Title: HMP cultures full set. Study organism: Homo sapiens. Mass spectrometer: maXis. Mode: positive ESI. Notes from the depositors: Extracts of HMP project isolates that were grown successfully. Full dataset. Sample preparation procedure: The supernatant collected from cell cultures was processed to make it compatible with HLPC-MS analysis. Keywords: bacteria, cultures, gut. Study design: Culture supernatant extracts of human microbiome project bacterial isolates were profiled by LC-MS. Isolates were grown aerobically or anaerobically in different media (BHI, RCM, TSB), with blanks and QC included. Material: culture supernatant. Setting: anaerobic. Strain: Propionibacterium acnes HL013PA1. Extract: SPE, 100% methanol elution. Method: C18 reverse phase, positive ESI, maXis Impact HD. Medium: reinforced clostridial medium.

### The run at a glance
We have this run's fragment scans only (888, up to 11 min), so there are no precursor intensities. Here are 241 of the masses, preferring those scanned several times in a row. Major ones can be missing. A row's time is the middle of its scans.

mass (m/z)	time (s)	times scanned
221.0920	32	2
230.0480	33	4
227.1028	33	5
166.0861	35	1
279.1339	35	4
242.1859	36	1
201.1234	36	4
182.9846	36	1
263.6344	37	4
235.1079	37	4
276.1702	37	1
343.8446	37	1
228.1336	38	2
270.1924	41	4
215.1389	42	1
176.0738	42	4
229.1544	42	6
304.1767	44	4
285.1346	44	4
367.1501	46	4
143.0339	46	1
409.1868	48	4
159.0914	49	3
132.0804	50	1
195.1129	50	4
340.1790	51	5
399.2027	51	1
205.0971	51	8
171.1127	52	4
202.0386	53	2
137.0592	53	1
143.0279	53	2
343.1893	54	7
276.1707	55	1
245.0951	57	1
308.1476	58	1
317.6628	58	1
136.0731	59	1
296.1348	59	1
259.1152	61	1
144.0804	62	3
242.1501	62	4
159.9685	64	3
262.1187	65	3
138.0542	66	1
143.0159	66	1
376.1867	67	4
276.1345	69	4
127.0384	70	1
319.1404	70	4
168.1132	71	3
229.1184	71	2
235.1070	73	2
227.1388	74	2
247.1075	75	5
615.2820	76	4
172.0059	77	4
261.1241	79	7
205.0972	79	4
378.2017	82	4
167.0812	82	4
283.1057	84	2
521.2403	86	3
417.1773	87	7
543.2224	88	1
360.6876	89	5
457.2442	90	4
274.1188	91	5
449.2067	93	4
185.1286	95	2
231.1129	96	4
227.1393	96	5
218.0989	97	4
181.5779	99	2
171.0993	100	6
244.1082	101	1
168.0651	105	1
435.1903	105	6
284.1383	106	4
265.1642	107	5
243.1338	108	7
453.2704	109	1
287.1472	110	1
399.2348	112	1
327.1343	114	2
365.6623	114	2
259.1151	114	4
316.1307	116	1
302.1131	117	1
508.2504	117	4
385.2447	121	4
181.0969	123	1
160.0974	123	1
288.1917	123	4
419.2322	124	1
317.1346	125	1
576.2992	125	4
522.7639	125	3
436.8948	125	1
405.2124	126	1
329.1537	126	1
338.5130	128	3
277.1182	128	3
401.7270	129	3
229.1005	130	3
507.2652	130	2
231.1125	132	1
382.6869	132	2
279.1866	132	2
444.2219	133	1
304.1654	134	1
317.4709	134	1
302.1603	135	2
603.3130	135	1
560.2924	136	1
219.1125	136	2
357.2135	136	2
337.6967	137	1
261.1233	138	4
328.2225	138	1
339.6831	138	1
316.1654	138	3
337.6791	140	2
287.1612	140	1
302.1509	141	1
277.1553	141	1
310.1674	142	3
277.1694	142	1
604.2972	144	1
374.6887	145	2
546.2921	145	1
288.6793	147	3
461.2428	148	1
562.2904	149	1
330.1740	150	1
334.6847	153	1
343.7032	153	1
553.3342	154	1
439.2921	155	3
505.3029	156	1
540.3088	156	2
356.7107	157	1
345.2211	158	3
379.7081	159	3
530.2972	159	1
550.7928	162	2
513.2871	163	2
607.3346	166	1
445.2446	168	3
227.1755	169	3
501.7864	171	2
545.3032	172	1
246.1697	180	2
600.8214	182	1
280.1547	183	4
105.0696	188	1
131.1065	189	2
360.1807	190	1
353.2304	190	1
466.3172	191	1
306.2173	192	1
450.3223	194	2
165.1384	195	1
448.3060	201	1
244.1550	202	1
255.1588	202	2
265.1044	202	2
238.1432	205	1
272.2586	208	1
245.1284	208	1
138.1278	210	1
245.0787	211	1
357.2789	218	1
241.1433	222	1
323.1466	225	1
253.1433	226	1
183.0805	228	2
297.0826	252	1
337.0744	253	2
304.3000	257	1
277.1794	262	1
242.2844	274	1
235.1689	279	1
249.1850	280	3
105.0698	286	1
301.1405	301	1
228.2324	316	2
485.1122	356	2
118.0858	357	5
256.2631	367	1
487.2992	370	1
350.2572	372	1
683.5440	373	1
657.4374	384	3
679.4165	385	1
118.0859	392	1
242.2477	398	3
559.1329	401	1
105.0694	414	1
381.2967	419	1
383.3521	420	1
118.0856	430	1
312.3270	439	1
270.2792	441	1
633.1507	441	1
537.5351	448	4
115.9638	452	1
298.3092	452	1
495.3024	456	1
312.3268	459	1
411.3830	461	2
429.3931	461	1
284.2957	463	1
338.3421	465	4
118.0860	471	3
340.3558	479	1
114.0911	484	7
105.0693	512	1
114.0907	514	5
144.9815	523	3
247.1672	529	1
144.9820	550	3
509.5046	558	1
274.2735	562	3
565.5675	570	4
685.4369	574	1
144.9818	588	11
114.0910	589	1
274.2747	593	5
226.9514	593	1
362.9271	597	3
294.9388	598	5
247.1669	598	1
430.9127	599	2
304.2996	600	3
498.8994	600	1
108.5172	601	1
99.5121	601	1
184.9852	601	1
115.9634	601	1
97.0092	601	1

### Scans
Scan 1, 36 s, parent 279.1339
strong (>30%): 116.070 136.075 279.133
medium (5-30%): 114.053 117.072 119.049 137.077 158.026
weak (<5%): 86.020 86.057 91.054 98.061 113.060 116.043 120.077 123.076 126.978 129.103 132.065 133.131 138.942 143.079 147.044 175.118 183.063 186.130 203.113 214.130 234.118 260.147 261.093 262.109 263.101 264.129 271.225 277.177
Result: [M+H]+ of C14H18N2O4. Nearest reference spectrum tyrosyl-proline, NC(Cc1ccc(O)cc1)C(=O)N1CCCC1C(=O)O; the fit is partial, so an isomer is as likely.
Peaks: 91.054 C7H7+; 116.070 C5H10NO2+; 119.049 C8H7O+; 136.075 C8H10NO+; 147.044 C9H7O2+; 279.133 C14H19N2O4+ precursor

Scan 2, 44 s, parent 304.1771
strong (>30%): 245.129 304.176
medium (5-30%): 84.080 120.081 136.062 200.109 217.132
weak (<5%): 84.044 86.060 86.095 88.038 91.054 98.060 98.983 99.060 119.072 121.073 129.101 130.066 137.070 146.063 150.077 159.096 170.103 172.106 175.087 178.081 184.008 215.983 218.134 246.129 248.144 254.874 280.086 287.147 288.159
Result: [M+H]+ of C15H21N5O2; probably N=C(N)NCCCC1NC(=O)C(Cc2ccccc2)NC1=O or a near isomer. Estimated probability 0.72.
Peaks: 84.044 C4H6NO+; 84.080 C5H10N+; 86.060 C4H8NO+; 91.054 C7H7+; 98.060 C5H8NO+; 120.081 C8H10N+; 137.070 C7H9N2O+; 150.077 C6H8N5+; 170.103 C6H12N5O+; 175.087 C10H11N2O+; 217.132 C13H17N2O+ loss of C2H5N3O; 245.129 C14H17N2O2+ loss of CH5N3; 287.147 C15H19N4O2+ loss of NH3; 304.176 C15H22N5O2+ precursor

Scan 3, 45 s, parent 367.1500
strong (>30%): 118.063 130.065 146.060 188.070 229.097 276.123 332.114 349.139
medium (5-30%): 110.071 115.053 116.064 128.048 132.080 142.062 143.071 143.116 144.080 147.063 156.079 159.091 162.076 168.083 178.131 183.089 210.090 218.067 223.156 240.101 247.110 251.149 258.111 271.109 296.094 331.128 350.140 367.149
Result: [M+H]+ of C17H22N2O7; probably 1-beta-D-Glucopyranosyl-L-tryptophan, NC(Cc1cn(C2OC(CO)C(O)C(O)C2O)c2ccccc12)C(=O)O or a near isomer. Estimated probability 0.82.
Peaks: 115.053 C9H7+; 130.065 C9H8N+; 132.080 C9H10N+; 143.071 C7H11O3+; 144.080 C10H10N+; 146.060 C9H8NO+; 156.079 C11H10N+; 159.091 C10H11N2+; 162.076 C6H12NO4+; 183.089 C9H13NO3+•; 188.070 C11H10NO2+; 210.090 C14H12NO+; 218.067 C11H10N2O3+•; 223.156 C13H21NO2+•; 229.097 C13H13N2O2+; 240.101 C15H14NO2+; 258.111 C15H16NO3+; 276.123 C15H18NO4+ loss of C2H5NO3; 331.128 C17H19N2O5+ loss of 2 H2O; 332.114 C17H18NO6+ loss of H2O + NH3; 349.139 C17H21N2O6+ loss of H2O; 367.149 C17H23N2O7+ precursor

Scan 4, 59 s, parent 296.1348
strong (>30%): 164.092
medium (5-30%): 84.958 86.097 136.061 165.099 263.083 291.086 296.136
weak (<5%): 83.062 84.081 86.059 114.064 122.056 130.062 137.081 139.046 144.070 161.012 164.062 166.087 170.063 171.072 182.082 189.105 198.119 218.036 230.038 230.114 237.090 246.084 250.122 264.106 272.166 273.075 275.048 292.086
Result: [M+H]+ of C12H17N5O4; a weak lead is n6-ethyladenosine, CCNc1ncnc2c1ncn2C1OC(CO)C(O)C1O or something close to it. Estimated probability 0.58. Likely class: Purine nucleosides.
Chance of each structure for C12H17N5O4 [M+H]+: n6-ethyladenosine, CCNc1ncnc2c1ncn2C1OC(CO)C(O)C1O 0.20; N6,N6-Dimethyladenosine, CN(C)c1ncnc2c1ncn2C1OC(CO)C(O)C1O 0.08; not listed 0.72
Peaks: 86.097 C5H12N+; 296.136 C12H18N5O4+ precursor

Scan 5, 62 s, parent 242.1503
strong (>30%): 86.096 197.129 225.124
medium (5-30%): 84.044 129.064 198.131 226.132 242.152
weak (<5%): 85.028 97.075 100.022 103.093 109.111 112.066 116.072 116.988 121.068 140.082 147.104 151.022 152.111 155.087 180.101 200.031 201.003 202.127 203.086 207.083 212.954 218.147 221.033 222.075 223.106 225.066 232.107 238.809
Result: [M+H]+ of C11H19N3O3; a weak lead is CC(C)CC1NC(=O)C(CCC(N)=O)NC1=O or something close to it. Estimated probability 0.68.
Peaks: 84.044 C4H6NO+; 86.096 C5H12N+; 180.101 C10H14NO2+ loss of CH6N2O; 197.129 C10H17N2O2+ loss of CH3NO; 225.124 C11H17N2O3+ loss of NH3; 242.152 C11H20N3O3+ precursor

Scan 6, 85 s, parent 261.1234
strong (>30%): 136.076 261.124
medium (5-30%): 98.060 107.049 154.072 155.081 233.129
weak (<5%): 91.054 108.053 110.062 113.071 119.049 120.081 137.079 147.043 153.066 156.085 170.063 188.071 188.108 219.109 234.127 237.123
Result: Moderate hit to cyclo(tyrosyl-prolyl), O=C1C(Cc2ccc(O)cc2)N=C(O)C2CCCN12; C14H16N2O3 as [M+H]+. The formula is firmer than the structure.
Peaks: 91.054 C7H7+; 98.060 C5H8NO+; 107.049 C7H7O+; 113.071 C5H9N2O+; 119.049 C8H7O+; 136.076 C8H10NO+; 147.043 C9H7O2+; 153.066 C7H9N2O2+; 154.072 C7H10N2O2+•; 155.081 C7H11N2O2+; 233.129 C13H17N2O2+ loss of CO; 261.124 C14H17N2O3+ precursor

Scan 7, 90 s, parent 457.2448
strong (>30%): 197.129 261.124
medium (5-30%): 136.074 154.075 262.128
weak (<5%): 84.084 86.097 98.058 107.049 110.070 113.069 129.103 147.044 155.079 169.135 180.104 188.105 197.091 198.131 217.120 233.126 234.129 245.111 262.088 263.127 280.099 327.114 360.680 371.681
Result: [M+H]+ of C24H32N4O5; a weak lead is Mabetailiamide, CC(C)C1NC(=O)C2CCCN2C(=O)C(Cc2ccc(O)cc2)NC(=O)C2CCCN2C1=O or something close to it. Estimated probability 0.59.
Peaks: 107.049 C7H7O+; 197.129 C10H17N2O2+; 261.124 C14H17N2O3+

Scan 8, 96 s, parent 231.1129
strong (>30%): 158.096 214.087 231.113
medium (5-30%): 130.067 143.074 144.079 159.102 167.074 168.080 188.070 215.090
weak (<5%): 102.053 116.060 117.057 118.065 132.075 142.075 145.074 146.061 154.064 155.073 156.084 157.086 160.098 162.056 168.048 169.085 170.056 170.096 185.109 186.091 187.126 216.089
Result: C13H14N2O2, seen as [M+H]+. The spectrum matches Tetrahydroharman-3-carboxylic acid, c1cccc2c3c([nH]c12)C(C)NC(C(=O)O)C3 (MSI level 2).
Peaks: 146.061 C9H8NO+ loss of C4H7NO; 154.064 C11H8N+ loss of C2H7NO2; 158.096 C11H12N+ loss of C2H3NO2; 168.080 C12H10N+ loss of CH5NO2; 170.096 C12H12N+ loss of CH3NO2; 188.070 C11H10NO2+ loss of C2H5N; 231.113 C13H15N2O2+ precursor

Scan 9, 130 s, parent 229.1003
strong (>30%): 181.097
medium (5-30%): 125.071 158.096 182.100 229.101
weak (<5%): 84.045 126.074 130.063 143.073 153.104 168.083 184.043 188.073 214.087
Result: [M+H]+ of C10H16N2O2S; a weak lead is cyclo(methionylpropyl), CSCCC1NC(=O)C2CCCN2C1=O or something close to it. Estimated probability 0.64. Likely class: Carboxylic acids and derivatives.
Peaks: 125.071 C6H9N2O+; 181.097 C9H13N2O2+ loss of CH4S; 229.101 C10H17N2O2S+ precursor

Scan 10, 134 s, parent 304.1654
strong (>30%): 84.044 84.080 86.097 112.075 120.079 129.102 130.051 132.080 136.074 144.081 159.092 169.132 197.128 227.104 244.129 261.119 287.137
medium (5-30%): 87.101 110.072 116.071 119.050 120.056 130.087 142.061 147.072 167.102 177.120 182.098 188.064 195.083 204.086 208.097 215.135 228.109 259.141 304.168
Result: [M+H]+ of C16H21N3O3; a weak lead is Val-trp, CC(C)C(N)C(=O)NC(Cc1c[nH]c2ccccc12)C(=O)O or something close to it. Estimated probability 0.66.
Chance of each structure for C16H21N3O3 [M+H]+: Val-trp, CC(C)C(N)C(=O)NC(Cc1c[nH]c2ccccc12)C(=O)O 0.19; tryptophylvaline, CC(C)C(NC(=O)C(N)Cc1c[nH]c2ccccc12)C(=O)O 0.17; not listed 0.64
Peaks: 84.044 C4H6NO+; 84.080 C5H10N+; 110.072 C5H8N3+; 112.075 C6H10NO+; 116.071 C5H10NO2+; 120.056 C6H6N3+; 120.079 C8H10N+; 129.102 C6H13N2O+; 132.080 C9H10N+; 136.074 C8H10NO+; 142.061 C5H8N3O2+; 144.081 C10H10N+; 159.092 C10H11N2+; 197.128 C10H17N2O2+; 208.097 C11H14NO3+ loss of C5H8N2; 227.104 C13H13N3O+•; 287.137 C16H19N2O3+ loss of NH3

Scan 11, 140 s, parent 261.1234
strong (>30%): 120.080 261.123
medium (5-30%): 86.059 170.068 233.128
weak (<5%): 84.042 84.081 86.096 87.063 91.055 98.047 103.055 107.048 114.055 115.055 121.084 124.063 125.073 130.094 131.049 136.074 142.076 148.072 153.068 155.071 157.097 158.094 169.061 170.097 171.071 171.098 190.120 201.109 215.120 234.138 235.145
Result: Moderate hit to cyclo(Phe-4-Hyp), O=C1NC(Cc2ccccc2)C(=O)N2CC(O)CC12; C14H16N2O3 as [M+H]+. The formula is firmer than the structure. (Carboxylic acids and derivatives).
Peaks: 103.055 C8H7+; 114.055 C5H8NO2+; 120.080 C8H10N+; 131.049 C9H7O+; 170.068 C7H10N2O3+•; 233.128 C13H17N2O2+ loss of CO; 261.123 C14H17N2O3+ precursor

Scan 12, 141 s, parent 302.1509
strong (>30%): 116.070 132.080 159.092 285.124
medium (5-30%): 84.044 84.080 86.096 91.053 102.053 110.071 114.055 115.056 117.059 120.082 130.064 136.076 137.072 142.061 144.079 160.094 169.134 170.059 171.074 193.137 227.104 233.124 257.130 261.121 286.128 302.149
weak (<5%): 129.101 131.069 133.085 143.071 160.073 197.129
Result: [M+H]+ of C16H19N3O3: trp-pro, NC(Cc1c[nH]c2ccccc12)C(=O)N1CCCC1C(=O)O, or an isomer much like it. Estimated probability 0.92. Likely class: Carboxylic acids and derivatives.
Peaks: 84.044 C4H6NO+; 84.080 C5H10N+; 86.096 C5H12N+; 91.053 C7H7+; 110.071 C5H8N3+; 114.055 C5H8NO2+; 116.070 C5H10NO2+; 130.064 C9H8N+; 132.080 C9H10N+; 136.076 C8H10NO+; 142.061 C5H8N3O2+; 143.071 C7H11O3+; 144.079 C10H10N+; 159.092 C10H11N2+; 170.059 C11H8NO+; 261.121 C14H17N2O3+ loss of C2H3N; 285.124 C16H17N2O3+ loss of NH3; 302.149 C16H20N3O3+ precursor

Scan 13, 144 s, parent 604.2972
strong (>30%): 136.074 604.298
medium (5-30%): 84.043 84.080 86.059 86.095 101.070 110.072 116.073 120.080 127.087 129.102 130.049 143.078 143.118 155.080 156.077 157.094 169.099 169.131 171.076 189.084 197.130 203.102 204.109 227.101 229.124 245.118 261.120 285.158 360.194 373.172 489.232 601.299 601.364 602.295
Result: [M+H]+ of C29H41N5O9; a weak lead is beta-casochemotide-1, CC(C)C(NC(=O)C1CCCN1C(=O)C(N)Cc1ccc(O)cc1)C(=O)NC(CCC(=O)O)C(=O)N1CCCC1C(=O)O or something close to it. Estimated probability 0.51.
Chance of each structure for C29H41N5O9 [M+H]+: beta-casochemotide-1, CC(C)C(NC(=O)C1CCCN1C(=O)C(N)Cc1ccc(O)cc1)C(=O)NC(CCC(=O)O)C(=O)N1CCCC1C(=O)O 0.26; not listed 0.74
Peaks: 84.043 C4H6NO+; 84.080 C5H10N+; 86.059 C4H8NO+; 86.095 C5H12N+; 101.070 C4H9N2O+; 120.080 C8H10N+; 127.087 C6H11N2O+; 129.102 C6H13N2O+; 130.049 C5H8NO3+; 136.074 C8H10NO+; 143.118 C7H15N2O+; 155.080 C7H11N2O2+; 156.077 C6H10N3O2+; 171.076 C7H11N2O3+; 203.102 C8H15N2O4+; 204.109 C6H14N5O3+; 227.101 C10H15N2O4+; 245.118 C15H17O3+; 285.158 C17H21N2O2+; 489.232 C24H33N4O7+; 604.298 C29H42N5O9+ precursor

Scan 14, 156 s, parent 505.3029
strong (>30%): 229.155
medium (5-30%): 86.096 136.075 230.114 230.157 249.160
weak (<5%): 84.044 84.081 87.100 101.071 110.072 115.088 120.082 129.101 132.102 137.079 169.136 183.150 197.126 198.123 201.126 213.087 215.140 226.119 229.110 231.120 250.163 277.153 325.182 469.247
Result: [M+H]+ of C26H40N4O6; a weak lead is CCC(C)C(NC(=O)C1CCCN1C(=O)C(NC(=O)C(N)Cc1ccc(O)cc1)C(C)CC)C(=O)O or something close to it. Estimated probability 0.53.
Chance of each structure for C26H40N4O6 [M+H]+: CCC(C)C(NC(=O)C1CCCN1C(=O)C(NC(=O)C(N)Cc1ccc(O)cc1)C(C)CC)C(=O)O 0.38; CCC(C)C(NC(=O)C1CCCN1C(=O)C(CC(C)C)NC(=O)C(N)Cc1ccc(O)cc1)C(=O)O (in silico) 0.03; CCC(C)C(NC(=O)C(N)Cc1ccc(O)cc1)C(=O)N1CCCC1C(=O)NC(CC(C)C)C(=O)O (in silico) 0.03; not listed 0.56
Peaks: 86.096 C5H12N+; 136.075 C8H10NO+; 229.155 C11H21N2O3+; 230.114 C9H16N3O4+; 249.160 C14H21N2O2+; 277.153 C15H21N2O3+

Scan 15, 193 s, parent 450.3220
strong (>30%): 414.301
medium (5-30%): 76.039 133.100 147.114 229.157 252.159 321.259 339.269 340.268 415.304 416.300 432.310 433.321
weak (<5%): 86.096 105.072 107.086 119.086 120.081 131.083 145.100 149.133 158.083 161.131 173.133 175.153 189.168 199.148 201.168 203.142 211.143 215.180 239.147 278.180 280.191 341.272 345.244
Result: Level 3: C26H43NO5 | [M+H]+ | Glycoursodeoxycholic acid or isomer | CC(CCC(=O)NCC(=O)O)C1CCC2C3C(O)CC4CC(O)CCC4(C)C3CCC12C Could also be Glycohyodeoxycholic acid (CC(CCC(=O)NCC(=O)O)C1CCC2C3CC(O)C4CC(O)CCC4(C)C3CCC12C). Compound class: Lipids and lipid-like molecules / Steroids and steroid derivatives.
Peaks: 161.131 C12H17+; 173.133 C13H17+; 199.148 C15H19+; 203.142 C14H19O+; 215.180 C16H23+; 229.157 C16H21O+; 252.159 C14H22NO3+; 321.259 C24H33+; 339.269 C24H35O+; 414.301 C26H40NO3+ loss of 2 H2O; 432.310 C26H42NO4+ loss of H2O

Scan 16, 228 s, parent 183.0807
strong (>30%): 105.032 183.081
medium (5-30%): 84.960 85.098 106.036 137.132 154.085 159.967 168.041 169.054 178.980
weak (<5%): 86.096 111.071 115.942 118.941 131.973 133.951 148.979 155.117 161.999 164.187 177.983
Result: [M+H]+ of C13H10O; a weak lead is Benzophenone, O=C(c1ccccc1)c1ccccc1 or something close to it. Estimated probability 0.63. Likely class: Benzene and substituted derivatives.
Chance of each structure for C13H10O [M+H]+: Benzophenone, O=C(c1ccccc1)c1ccccc1 0.43; Atractylodin, CC=CC#CC#CC=Cc1ccco1 0.03; not listed 0.54
Peaks: 105.032 C7H5O+ loss of C6H6; 183.081 C13H11O+ precursor

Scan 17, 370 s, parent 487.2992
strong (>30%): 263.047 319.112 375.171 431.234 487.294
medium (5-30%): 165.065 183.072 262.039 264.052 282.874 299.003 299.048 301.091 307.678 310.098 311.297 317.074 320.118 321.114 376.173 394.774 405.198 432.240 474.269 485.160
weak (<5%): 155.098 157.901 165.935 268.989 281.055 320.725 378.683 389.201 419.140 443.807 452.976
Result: [M+H]+ of C29H43O4P; best candidate, uncertain: CC(C)(C)c1cc2c(c(C(C)(C)C)c1)OP(=O)(O)Oc1c(cc(C(C)(C)C)cc1C(C)(C)C)C2. Estimated probability 0.53. Likely class: Organic phosphoric acids and derivatives.
Chance of each structure for C29H43O4P [M+H]+: CC(C)(C)c1cc2c(c(C(C)(C)C)c1)OP(=O)(O)Oc1c(cc(C(C)(C)C)cc1C(C)(C)C)C2 0.53; COP1(=O)Oc2c(cc(C(C)(C)C)cc2C(C)(C)C)-c2cc(C(C)(C)C)cc(C(C)(C)C)c2O1 0.03; CC(C)(C)c1cc(C(C)(C)C)c2cc1Cc1cc(c(C(C)(C)C)cc1C(C)(C)C)OP(=O)(O)O2 0.03; not listed 0.41
Peaks: 320.118 C17H21O4P+•; 375.171 C21H28O4P+; 431.234 C25H36O4P+ loss of C4H8; 432.240 C25H37O4P+•; 487.294 C29H44O4P+ precursor

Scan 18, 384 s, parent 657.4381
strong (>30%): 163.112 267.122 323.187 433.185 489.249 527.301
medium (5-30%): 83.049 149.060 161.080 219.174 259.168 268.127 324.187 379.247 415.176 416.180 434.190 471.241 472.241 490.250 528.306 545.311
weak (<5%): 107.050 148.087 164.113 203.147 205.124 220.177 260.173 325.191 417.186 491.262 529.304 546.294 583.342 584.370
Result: [M+H]+ of C39H60O8; best candidate, uncertain: CC(C)(C)c1cc(CCC(=O)OCC(CO)(CO)COC(=O)CCc2cc(C(C)(C)C)c(O)c(C(C)(C)C)c2)cc(C(C)(C)C)c1O. Estimated probability 0.62. Likely class: Benzene and substituted derivatives.
Chance of each structure for C39H60O8 [M+H]+: CC(C)(C)c1cc(CCC(=O)OCC(CO)(CO)COC(=O)CCc2cc(C(C)(C)C)c(O)c(C(C)(C)C)c2)cc(C(C)(C)C)c1O 0.62; CC(C)(C)c1cc(CCC(=O)OCC(C)(COC(=O)CCc2cc(C(C)(C)C)c(O)c(C(C)(C)C)c2)C(O)O)cc(C(C)(C)C)c1O 0.07; not listed 0.31
Peaks: 83.049 C5H7O+; 149.060 C9H9O2+; 161.080 C7H13O4+; 163.112 C11H15O+; 219.174 C15H23O+; 259.168 C17H23O2+; 267.122 C14H19O5+; 323.187 C18H27O5+; 324.187 C25H24+•; 379.247 C22H35O5+; 415.176 C23H27O7+; 416.180 C23H28O7+•; 433.185 C23H29O8+; 489.249 C27H37O8+; 527.301 C31H43O7+; 545.311 C31H45O8+

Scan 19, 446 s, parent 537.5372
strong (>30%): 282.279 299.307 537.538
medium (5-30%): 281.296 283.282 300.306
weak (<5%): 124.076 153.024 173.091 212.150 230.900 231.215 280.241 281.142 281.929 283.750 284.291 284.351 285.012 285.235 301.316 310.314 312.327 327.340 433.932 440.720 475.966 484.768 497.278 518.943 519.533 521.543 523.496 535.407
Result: [M+H]+ of C34H68N2O2; a weak lead is N-[2-(hexadecanoylamino)ethyl]hexadecanamide, CCCCCCCCCCCCCCCC(=O)NCCNC(=O)CCCCCCCCCCCCCCC or something close to it. Estimated probability 0.66. Likely class: Fatty Acyls.
Peaks: 281.296 C18H37N2+; 282.279 C18H36NO+; 299.307 C18H39N2O+; 537.538 C34H69N2O2+ precursor

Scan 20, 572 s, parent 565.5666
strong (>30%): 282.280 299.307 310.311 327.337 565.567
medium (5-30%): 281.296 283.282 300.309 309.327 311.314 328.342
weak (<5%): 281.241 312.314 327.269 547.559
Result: [M+H]+ of C36H72N2O2; probably N-[2-(hexadecanoylamino)ethyl]octadecanamide, CCCCCCCCCCCCCCCCCC(=O)NCCNC(=O)CCCCCCCCCCCCCCC or a near isomer. Estimated probability 0.73. Likely class: Fatty Acyls.
Peaks: 281.296 C18H37N2+; 282.280 C18H36NO+; 299.307 C18H39N2O+; 309.327 C20H41N2+; 310.311 C20H40NO+; 327.337 C20H43N2O+; 565.567 C36H73N2O2+ precursor

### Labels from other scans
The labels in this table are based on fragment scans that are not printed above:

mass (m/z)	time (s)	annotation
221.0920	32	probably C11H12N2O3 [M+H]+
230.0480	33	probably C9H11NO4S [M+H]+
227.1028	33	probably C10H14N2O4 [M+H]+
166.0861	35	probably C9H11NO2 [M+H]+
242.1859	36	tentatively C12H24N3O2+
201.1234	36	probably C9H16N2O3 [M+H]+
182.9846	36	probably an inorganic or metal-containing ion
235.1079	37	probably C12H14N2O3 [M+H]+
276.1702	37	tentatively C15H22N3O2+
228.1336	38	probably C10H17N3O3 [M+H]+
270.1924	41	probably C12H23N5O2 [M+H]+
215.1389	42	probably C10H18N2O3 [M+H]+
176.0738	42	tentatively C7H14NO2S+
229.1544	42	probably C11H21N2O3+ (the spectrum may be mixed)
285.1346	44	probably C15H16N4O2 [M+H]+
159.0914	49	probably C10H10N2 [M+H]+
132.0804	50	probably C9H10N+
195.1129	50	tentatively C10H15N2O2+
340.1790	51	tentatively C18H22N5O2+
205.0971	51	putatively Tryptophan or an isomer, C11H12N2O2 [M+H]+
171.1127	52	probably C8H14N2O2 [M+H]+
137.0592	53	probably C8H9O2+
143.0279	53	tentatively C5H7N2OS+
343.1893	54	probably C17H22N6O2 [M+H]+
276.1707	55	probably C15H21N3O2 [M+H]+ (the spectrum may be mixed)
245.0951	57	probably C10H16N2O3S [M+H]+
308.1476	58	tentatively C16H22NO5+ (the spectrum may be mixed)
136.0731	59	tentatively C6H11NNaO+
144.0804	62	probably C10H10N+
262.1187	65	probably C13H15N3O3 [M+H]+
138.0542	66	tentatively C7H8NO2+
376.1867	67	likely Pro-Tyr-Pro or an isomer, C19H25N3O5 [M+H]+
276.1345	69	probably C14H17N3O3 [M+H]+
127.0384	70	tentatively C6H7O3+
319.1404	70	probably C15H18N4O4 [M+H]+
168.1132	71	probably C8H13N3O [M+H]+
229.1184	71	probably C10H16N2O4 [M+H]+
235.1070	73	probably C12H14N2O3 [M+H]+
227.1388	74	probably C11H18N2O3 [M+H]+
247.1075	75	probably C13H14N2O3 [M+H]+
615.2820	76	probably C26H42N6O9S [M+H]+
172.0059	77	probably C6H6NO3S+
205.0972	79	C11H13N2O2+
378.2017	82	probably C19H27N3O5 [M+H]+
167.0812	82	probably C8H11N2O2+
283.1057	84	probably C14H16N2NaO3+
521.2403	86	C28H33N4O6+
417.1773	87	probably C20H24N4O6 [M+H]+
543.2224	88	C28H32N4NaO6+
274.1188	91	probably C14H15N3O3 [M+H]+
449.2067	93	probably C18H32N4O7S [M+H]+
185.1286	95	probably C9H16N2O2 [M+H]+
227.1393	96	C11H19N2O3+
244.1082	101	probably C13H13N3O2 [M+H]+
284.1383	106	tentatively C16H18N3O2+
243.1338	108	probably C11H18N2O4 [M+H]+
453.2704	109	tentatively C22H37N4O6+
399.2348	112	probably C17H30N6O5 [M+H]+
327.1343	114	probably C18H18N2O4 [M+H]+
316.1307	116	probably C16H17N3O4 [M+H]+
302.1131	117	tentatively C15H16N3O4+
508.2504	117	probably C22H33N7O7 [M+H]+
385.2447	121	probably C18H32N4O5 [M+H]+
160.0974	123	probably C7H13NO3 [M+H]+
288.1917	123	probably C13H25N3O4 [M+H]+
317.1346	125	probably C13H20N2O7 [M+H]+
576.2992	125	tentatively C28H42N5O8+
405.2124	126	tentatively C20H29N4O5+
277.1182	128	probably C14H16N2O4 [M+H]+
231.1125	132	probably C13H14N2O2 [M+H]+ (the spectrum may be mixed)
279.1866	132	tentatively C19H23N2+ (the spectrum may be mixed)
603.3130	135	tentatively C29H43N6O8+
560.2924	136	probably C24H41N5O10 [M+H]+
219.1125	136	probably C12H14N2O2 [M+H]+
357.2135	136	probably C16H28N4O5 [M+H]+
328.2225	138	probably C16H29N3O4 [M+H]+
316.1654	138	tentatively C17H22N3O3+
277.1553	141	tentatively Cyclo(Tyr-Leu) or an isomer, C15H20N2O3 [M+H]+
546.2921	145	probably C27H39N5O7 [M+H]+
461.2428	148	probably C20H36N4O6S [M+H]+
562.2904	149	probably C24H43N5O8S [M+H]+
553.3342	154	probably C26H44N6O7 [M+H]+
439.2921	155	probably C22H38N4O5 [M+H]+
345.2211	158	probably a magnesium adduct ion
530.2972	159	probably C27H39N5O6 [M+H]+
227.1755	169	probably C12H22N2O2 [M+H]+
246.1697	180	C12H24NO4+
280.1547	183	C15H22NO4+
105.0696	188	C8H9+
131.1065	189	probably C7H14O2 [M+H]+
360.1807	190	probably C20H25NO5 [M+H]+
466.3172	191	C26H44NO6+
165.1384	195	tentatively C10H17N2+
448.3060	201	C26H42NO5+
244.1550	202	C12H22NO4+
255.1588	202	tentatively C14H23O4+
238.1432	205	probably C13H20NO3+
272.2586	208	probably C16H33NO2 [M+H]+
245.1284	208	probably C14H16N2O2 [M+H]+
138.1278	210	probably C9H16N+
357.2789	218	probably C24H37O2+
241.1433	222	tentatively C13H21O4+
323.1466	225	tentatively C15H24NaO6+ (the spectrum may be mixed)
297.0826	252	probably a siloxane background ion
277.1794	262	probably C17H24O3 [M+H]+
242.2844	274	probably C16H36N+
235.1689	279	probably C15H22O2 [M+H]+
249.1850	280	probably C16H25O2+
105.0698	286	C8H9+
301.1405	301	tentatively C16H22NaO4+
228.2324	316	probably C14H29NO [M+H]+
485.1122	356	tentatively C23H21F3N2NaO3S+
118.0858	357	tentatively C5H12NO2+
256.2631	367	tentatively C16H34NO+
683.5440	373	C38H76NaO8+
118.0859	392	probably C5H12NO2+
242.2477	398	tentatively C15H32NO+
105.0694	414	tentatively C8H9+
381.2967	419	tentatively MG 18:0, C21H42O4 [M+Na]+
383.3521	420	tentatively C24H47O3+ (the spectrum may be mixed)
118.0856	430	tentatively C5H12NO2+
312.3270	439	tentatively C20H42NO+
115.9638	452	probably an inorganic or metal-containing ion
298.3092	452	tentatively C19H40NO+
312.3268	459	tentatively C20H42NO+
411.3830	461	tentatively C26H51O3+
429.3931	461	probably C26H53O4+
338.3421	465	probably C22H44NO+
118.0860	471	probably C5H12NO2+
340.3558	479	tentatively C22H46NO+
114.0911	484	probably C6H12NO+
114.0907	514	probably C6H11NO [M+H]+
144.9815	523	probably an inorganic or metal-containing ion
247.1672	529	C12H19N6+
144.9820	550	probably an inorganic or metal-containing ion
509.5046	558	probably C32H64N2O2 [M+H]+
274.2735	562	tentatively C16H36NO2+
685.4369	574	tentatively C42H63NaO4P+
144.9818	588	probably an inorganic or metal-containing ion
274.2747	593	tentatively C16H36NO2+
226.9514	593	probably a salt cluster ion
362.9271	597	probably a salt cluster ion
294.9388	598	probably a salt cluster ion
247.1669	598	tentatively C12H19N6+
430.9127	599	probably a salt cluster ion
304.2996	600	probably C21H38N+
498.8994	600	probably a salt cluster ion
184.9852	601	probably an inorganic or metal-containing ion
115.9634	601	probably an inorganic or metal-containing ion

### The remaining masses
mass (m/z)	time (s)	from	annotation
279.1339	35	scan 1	tentatively tyrosyl-proline or an isomer, C14H18N2O4 [M+H]+
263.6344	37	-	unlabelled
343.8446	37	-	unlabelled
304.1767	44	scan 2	likely N=C(N)NCCCC1NC(=O)C(Cc2ccccc2)NC1=O or an isomer, C15H21N5O2 [M+H]+
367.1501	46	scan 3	likely 1-beta-D-Glucopyranosyl-L-tryptophan or an isomer, C17H22N2O7 [M+H]+
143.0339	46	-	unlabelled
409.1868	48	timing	probably [2M+H]+ of the molecule that gives 205.0971 (putatively Tryptophan or an isomer)
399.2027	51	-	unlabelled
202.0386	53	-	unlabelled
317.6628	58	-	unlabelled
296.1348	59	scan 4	tentatively n6-ethyladenosine or an isomer, C12H17N5O4 [M+H]+
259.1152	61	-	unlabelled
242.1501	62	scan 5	tentatively CC(C)CC1NC(=O)C(CCC(N)=O)NC1=O or an isomer, C11H19N3O3 [M+H]+
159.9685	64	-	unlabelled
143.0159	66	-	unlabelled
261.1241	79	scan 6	tentatively cyclo(tyrosyl-prolyl) or an isomer, C14H16N2O3 [M+H]+
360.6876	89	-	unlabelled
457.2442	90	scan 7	tentatively Mabetailiamide or an isomer, C24H32N4O5 [M+H]+
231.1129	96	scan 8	putatively Tetrahydroharman-3-carboxylic acid, C13H14N2O2 [M+H]+
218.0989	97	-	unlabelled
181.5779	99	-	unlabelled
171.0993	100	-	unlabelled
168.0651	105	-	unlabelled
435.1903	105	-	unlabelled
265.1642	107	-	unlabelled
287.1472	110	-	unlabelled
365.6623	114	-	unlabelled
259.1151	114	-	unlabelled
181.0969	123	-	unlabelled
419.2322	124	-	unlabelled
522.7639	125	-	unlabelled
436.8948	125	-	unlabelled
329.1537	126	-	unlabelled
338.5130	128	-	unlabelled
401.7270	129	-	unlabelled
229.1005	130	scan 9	tentatively cyclo(methionylpropyl) or an isomer, C10H16N2O2S [M+H]+
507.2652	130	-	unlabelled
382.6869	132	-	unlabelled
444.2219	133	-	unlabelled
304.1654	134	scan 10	tentatively Val-trp or an isomer, C16H21N3O3 [M+H]+
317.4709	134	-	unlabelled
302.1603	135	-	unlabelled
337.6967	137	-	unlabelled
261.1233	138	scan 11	tentatively cyclo(Phe-4-Hyp) or an isomer, C14H16N2O3 [M+H]+
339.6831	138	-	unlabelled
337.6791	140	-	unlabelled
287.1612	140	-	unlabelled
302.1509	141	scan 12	trp-pro or an isomer, C16H19N3O3 [M+H]+
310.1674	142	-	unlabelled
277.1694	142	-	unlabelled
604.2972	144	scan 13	tentatively beta-casochemotide-1 or an isomer, C29H41N5O9 [M+H]+
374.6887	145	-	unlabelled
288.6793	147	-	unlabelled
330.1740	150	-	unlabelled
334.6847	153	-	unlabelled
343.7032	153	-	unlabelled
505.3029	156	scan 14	tentatively CCC(C)C(NC(=O)C1CCCN1C(=O)C(NC(=O)C(N)Cc1ccc(O)cc1)C(C)CC)C(=O)O or an isomer, C26H40N4O6 [M+H]+
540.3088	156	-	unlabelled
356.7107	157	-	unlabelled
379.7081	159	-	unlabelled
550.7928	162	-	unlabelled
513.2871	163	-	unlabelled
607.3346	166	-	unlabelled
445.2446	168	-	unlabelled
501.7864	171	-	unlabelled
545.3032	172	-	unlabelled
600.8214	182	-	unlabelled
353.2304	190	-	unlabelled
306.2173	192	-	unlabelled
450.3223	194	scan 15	tentatively Glycoursodeoxycholic acid or an isomer, C26H43NO5 [M+H]+
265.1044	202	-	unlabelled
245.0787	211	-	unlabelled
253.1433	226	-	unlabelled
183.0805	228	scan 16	tentatively Benzophenone or an isomer, C13H10O [M+H]+, usually a lab contaminant
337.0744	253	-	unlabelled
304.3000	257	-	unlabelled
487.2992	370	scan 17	tentatively CC(C)(C)c1cc2c(c(C(C)(C)C)c1)OP(=O)(O)Oc1c(cc(C(C)(C)C)cc1C(C)(C)C)C2, C29H43O4P [M+H]+, usually a lab contaminant
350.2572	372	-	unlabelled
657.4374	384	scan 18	tentatively CC(C)(C)c1cc(CCC(=O)OCC(CO)(CO)COC(=O)CCc2cc(C(C)(C)C)c(O)c(C(C)(C)C)c2)cc(C(C)(C)C)c1O, C39H60O8 [M+H]+, usually a lab contaminant
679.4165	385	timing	probably [M+Na]+ of the molecule that gives 657.4374 (C39H60O8), usually a lab contaminant
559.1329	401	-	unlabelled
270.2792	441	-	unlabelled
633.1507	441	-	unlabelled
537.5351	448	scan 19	tentatively N-[2-(hexadecanoylamino)ethyl]hexadecanamide or an isomer, C34H68N2O2 [M+H]+, usually a lab contaminant
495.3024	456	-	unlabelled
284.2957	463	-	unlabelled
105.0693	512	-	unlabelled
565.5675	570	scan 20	likely N-[2-(hexadecanoylamino)ethyl]octadecanamide or an isomer, C36H72N2O2 [M+H]+, usually a lab contaminant
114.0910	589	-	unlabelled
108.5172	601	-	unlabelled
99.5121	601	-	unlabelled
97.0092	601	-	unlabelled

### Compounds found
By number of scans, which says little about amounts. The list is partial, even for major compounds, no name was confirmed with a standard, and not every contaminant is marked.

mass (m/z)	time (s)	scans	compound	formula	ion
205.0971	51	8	putatively Tryptophan or an isomer	C11H12N2O2	[M+H]+
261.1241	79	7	tentatively cyclo(tyrosyl-prolyl) or an isomer	C14H16N2O3	[M+H]+
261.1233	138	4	tentatively cyclo(Phe-4-Hyp) or an isomer	C14H16N2O3	[M+H]+
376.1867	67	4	likely Pro-Tyr-Pro or an isomer	C19H25N3O5	[M+H]+
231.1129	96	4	putatively Tetrahydroharman-3-carboxylic acid	C13H14N2O2	[M+H]+
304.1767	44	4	likely N=C(N)NCCCC1NC(=O)C(Cc2ccccc2)NC1=O or an isomer	C15H21N5O2	[M+H]+
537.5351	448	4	tentatively N-[2-(hexadecanoylamino)ethyl]hexadecanamide or an isomer, usually a lab contaminant	C34H68N2O2	[M+H]+
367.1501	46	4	likely 1-beta-D-Glucopyranosyl-L-tryptophan or an isomer	C17H22N2O7	[M+H]+
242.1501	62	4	tentatively CC(C)CC1NC(=O)C(CCC(N)=O)NC1=O or an isomer	C11H19N3O3	[M+H]+
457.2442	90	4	tentatively Mabetailiamide or an isomer	C24H32N4O5	[M+H]+
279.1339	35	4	tentatively tyrosyl-proline or an isomer	C14H18N2O4	[M+H]+
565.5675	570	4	likely N-[2-(hexadecanoylamino)ethyl]octadecanamide or an isomer, usually a lab contaminant	C36H72N2O2	[M+H]+
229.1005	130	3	tentatively cyclo(methionylpropyl) or an isomer	C10H16N2O2S	[M+H]+
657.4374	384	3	tentatively CC(C)(C)c1cc(CCC(=O)OCC(CO)(CO)COC(=O)CCc2cc(C(C)(C)C)c(O)c(C(C)(C)C)c2)cc(C(C)(C)C)c1O, usually a lab contaminant	C39H60O8	[M+H]+
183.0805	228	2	tentatively Benzophenone or an isomer, usually a lab contaminant	C13H10O	[M+H]+
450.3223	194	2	tentatively Glycoursodeoxycholic acid or an isomer	C26H43NO5	[M+H]+
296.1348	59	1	tentatively n6-ethyladenosine or an isomer	C12H17N5O4	[M+H]+
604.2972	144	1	tentatively beta-casochemotide-1 or an isomer	C29H41N5O9	[M+H]+
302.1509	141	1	trp-pro or an isomer	C16H19N3O3	[M+H]+
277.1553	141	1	tentatively Cyclo(Tyr-Leu) or an isomer	C15H20N2O3	[M+H]+
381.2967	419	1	tentatively MG 18:0	C21H42O4	[M+Na]+
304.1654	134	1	tentatively Val-trp or an isomer	C16H21N3O3	[M+H]+
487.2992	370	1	tentatively CC(C)(C)c1cc2c(c(C(C)(C)C)c1)OP(=O)(O)Oc1c(cc(C(C)(C)C)cc1C(C)(C)C)C2, usually a lab contaminant	C29H43O4P	[M+H]+
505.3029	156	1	tentatively CCC(C)C(NC(=O)C1CCCN1C(=O)C(NC(=O)C(N)Cc1ccc(O)cc1)C(C)CC)C(=O)O or an isomer	C26H40N4O6	[M+H]+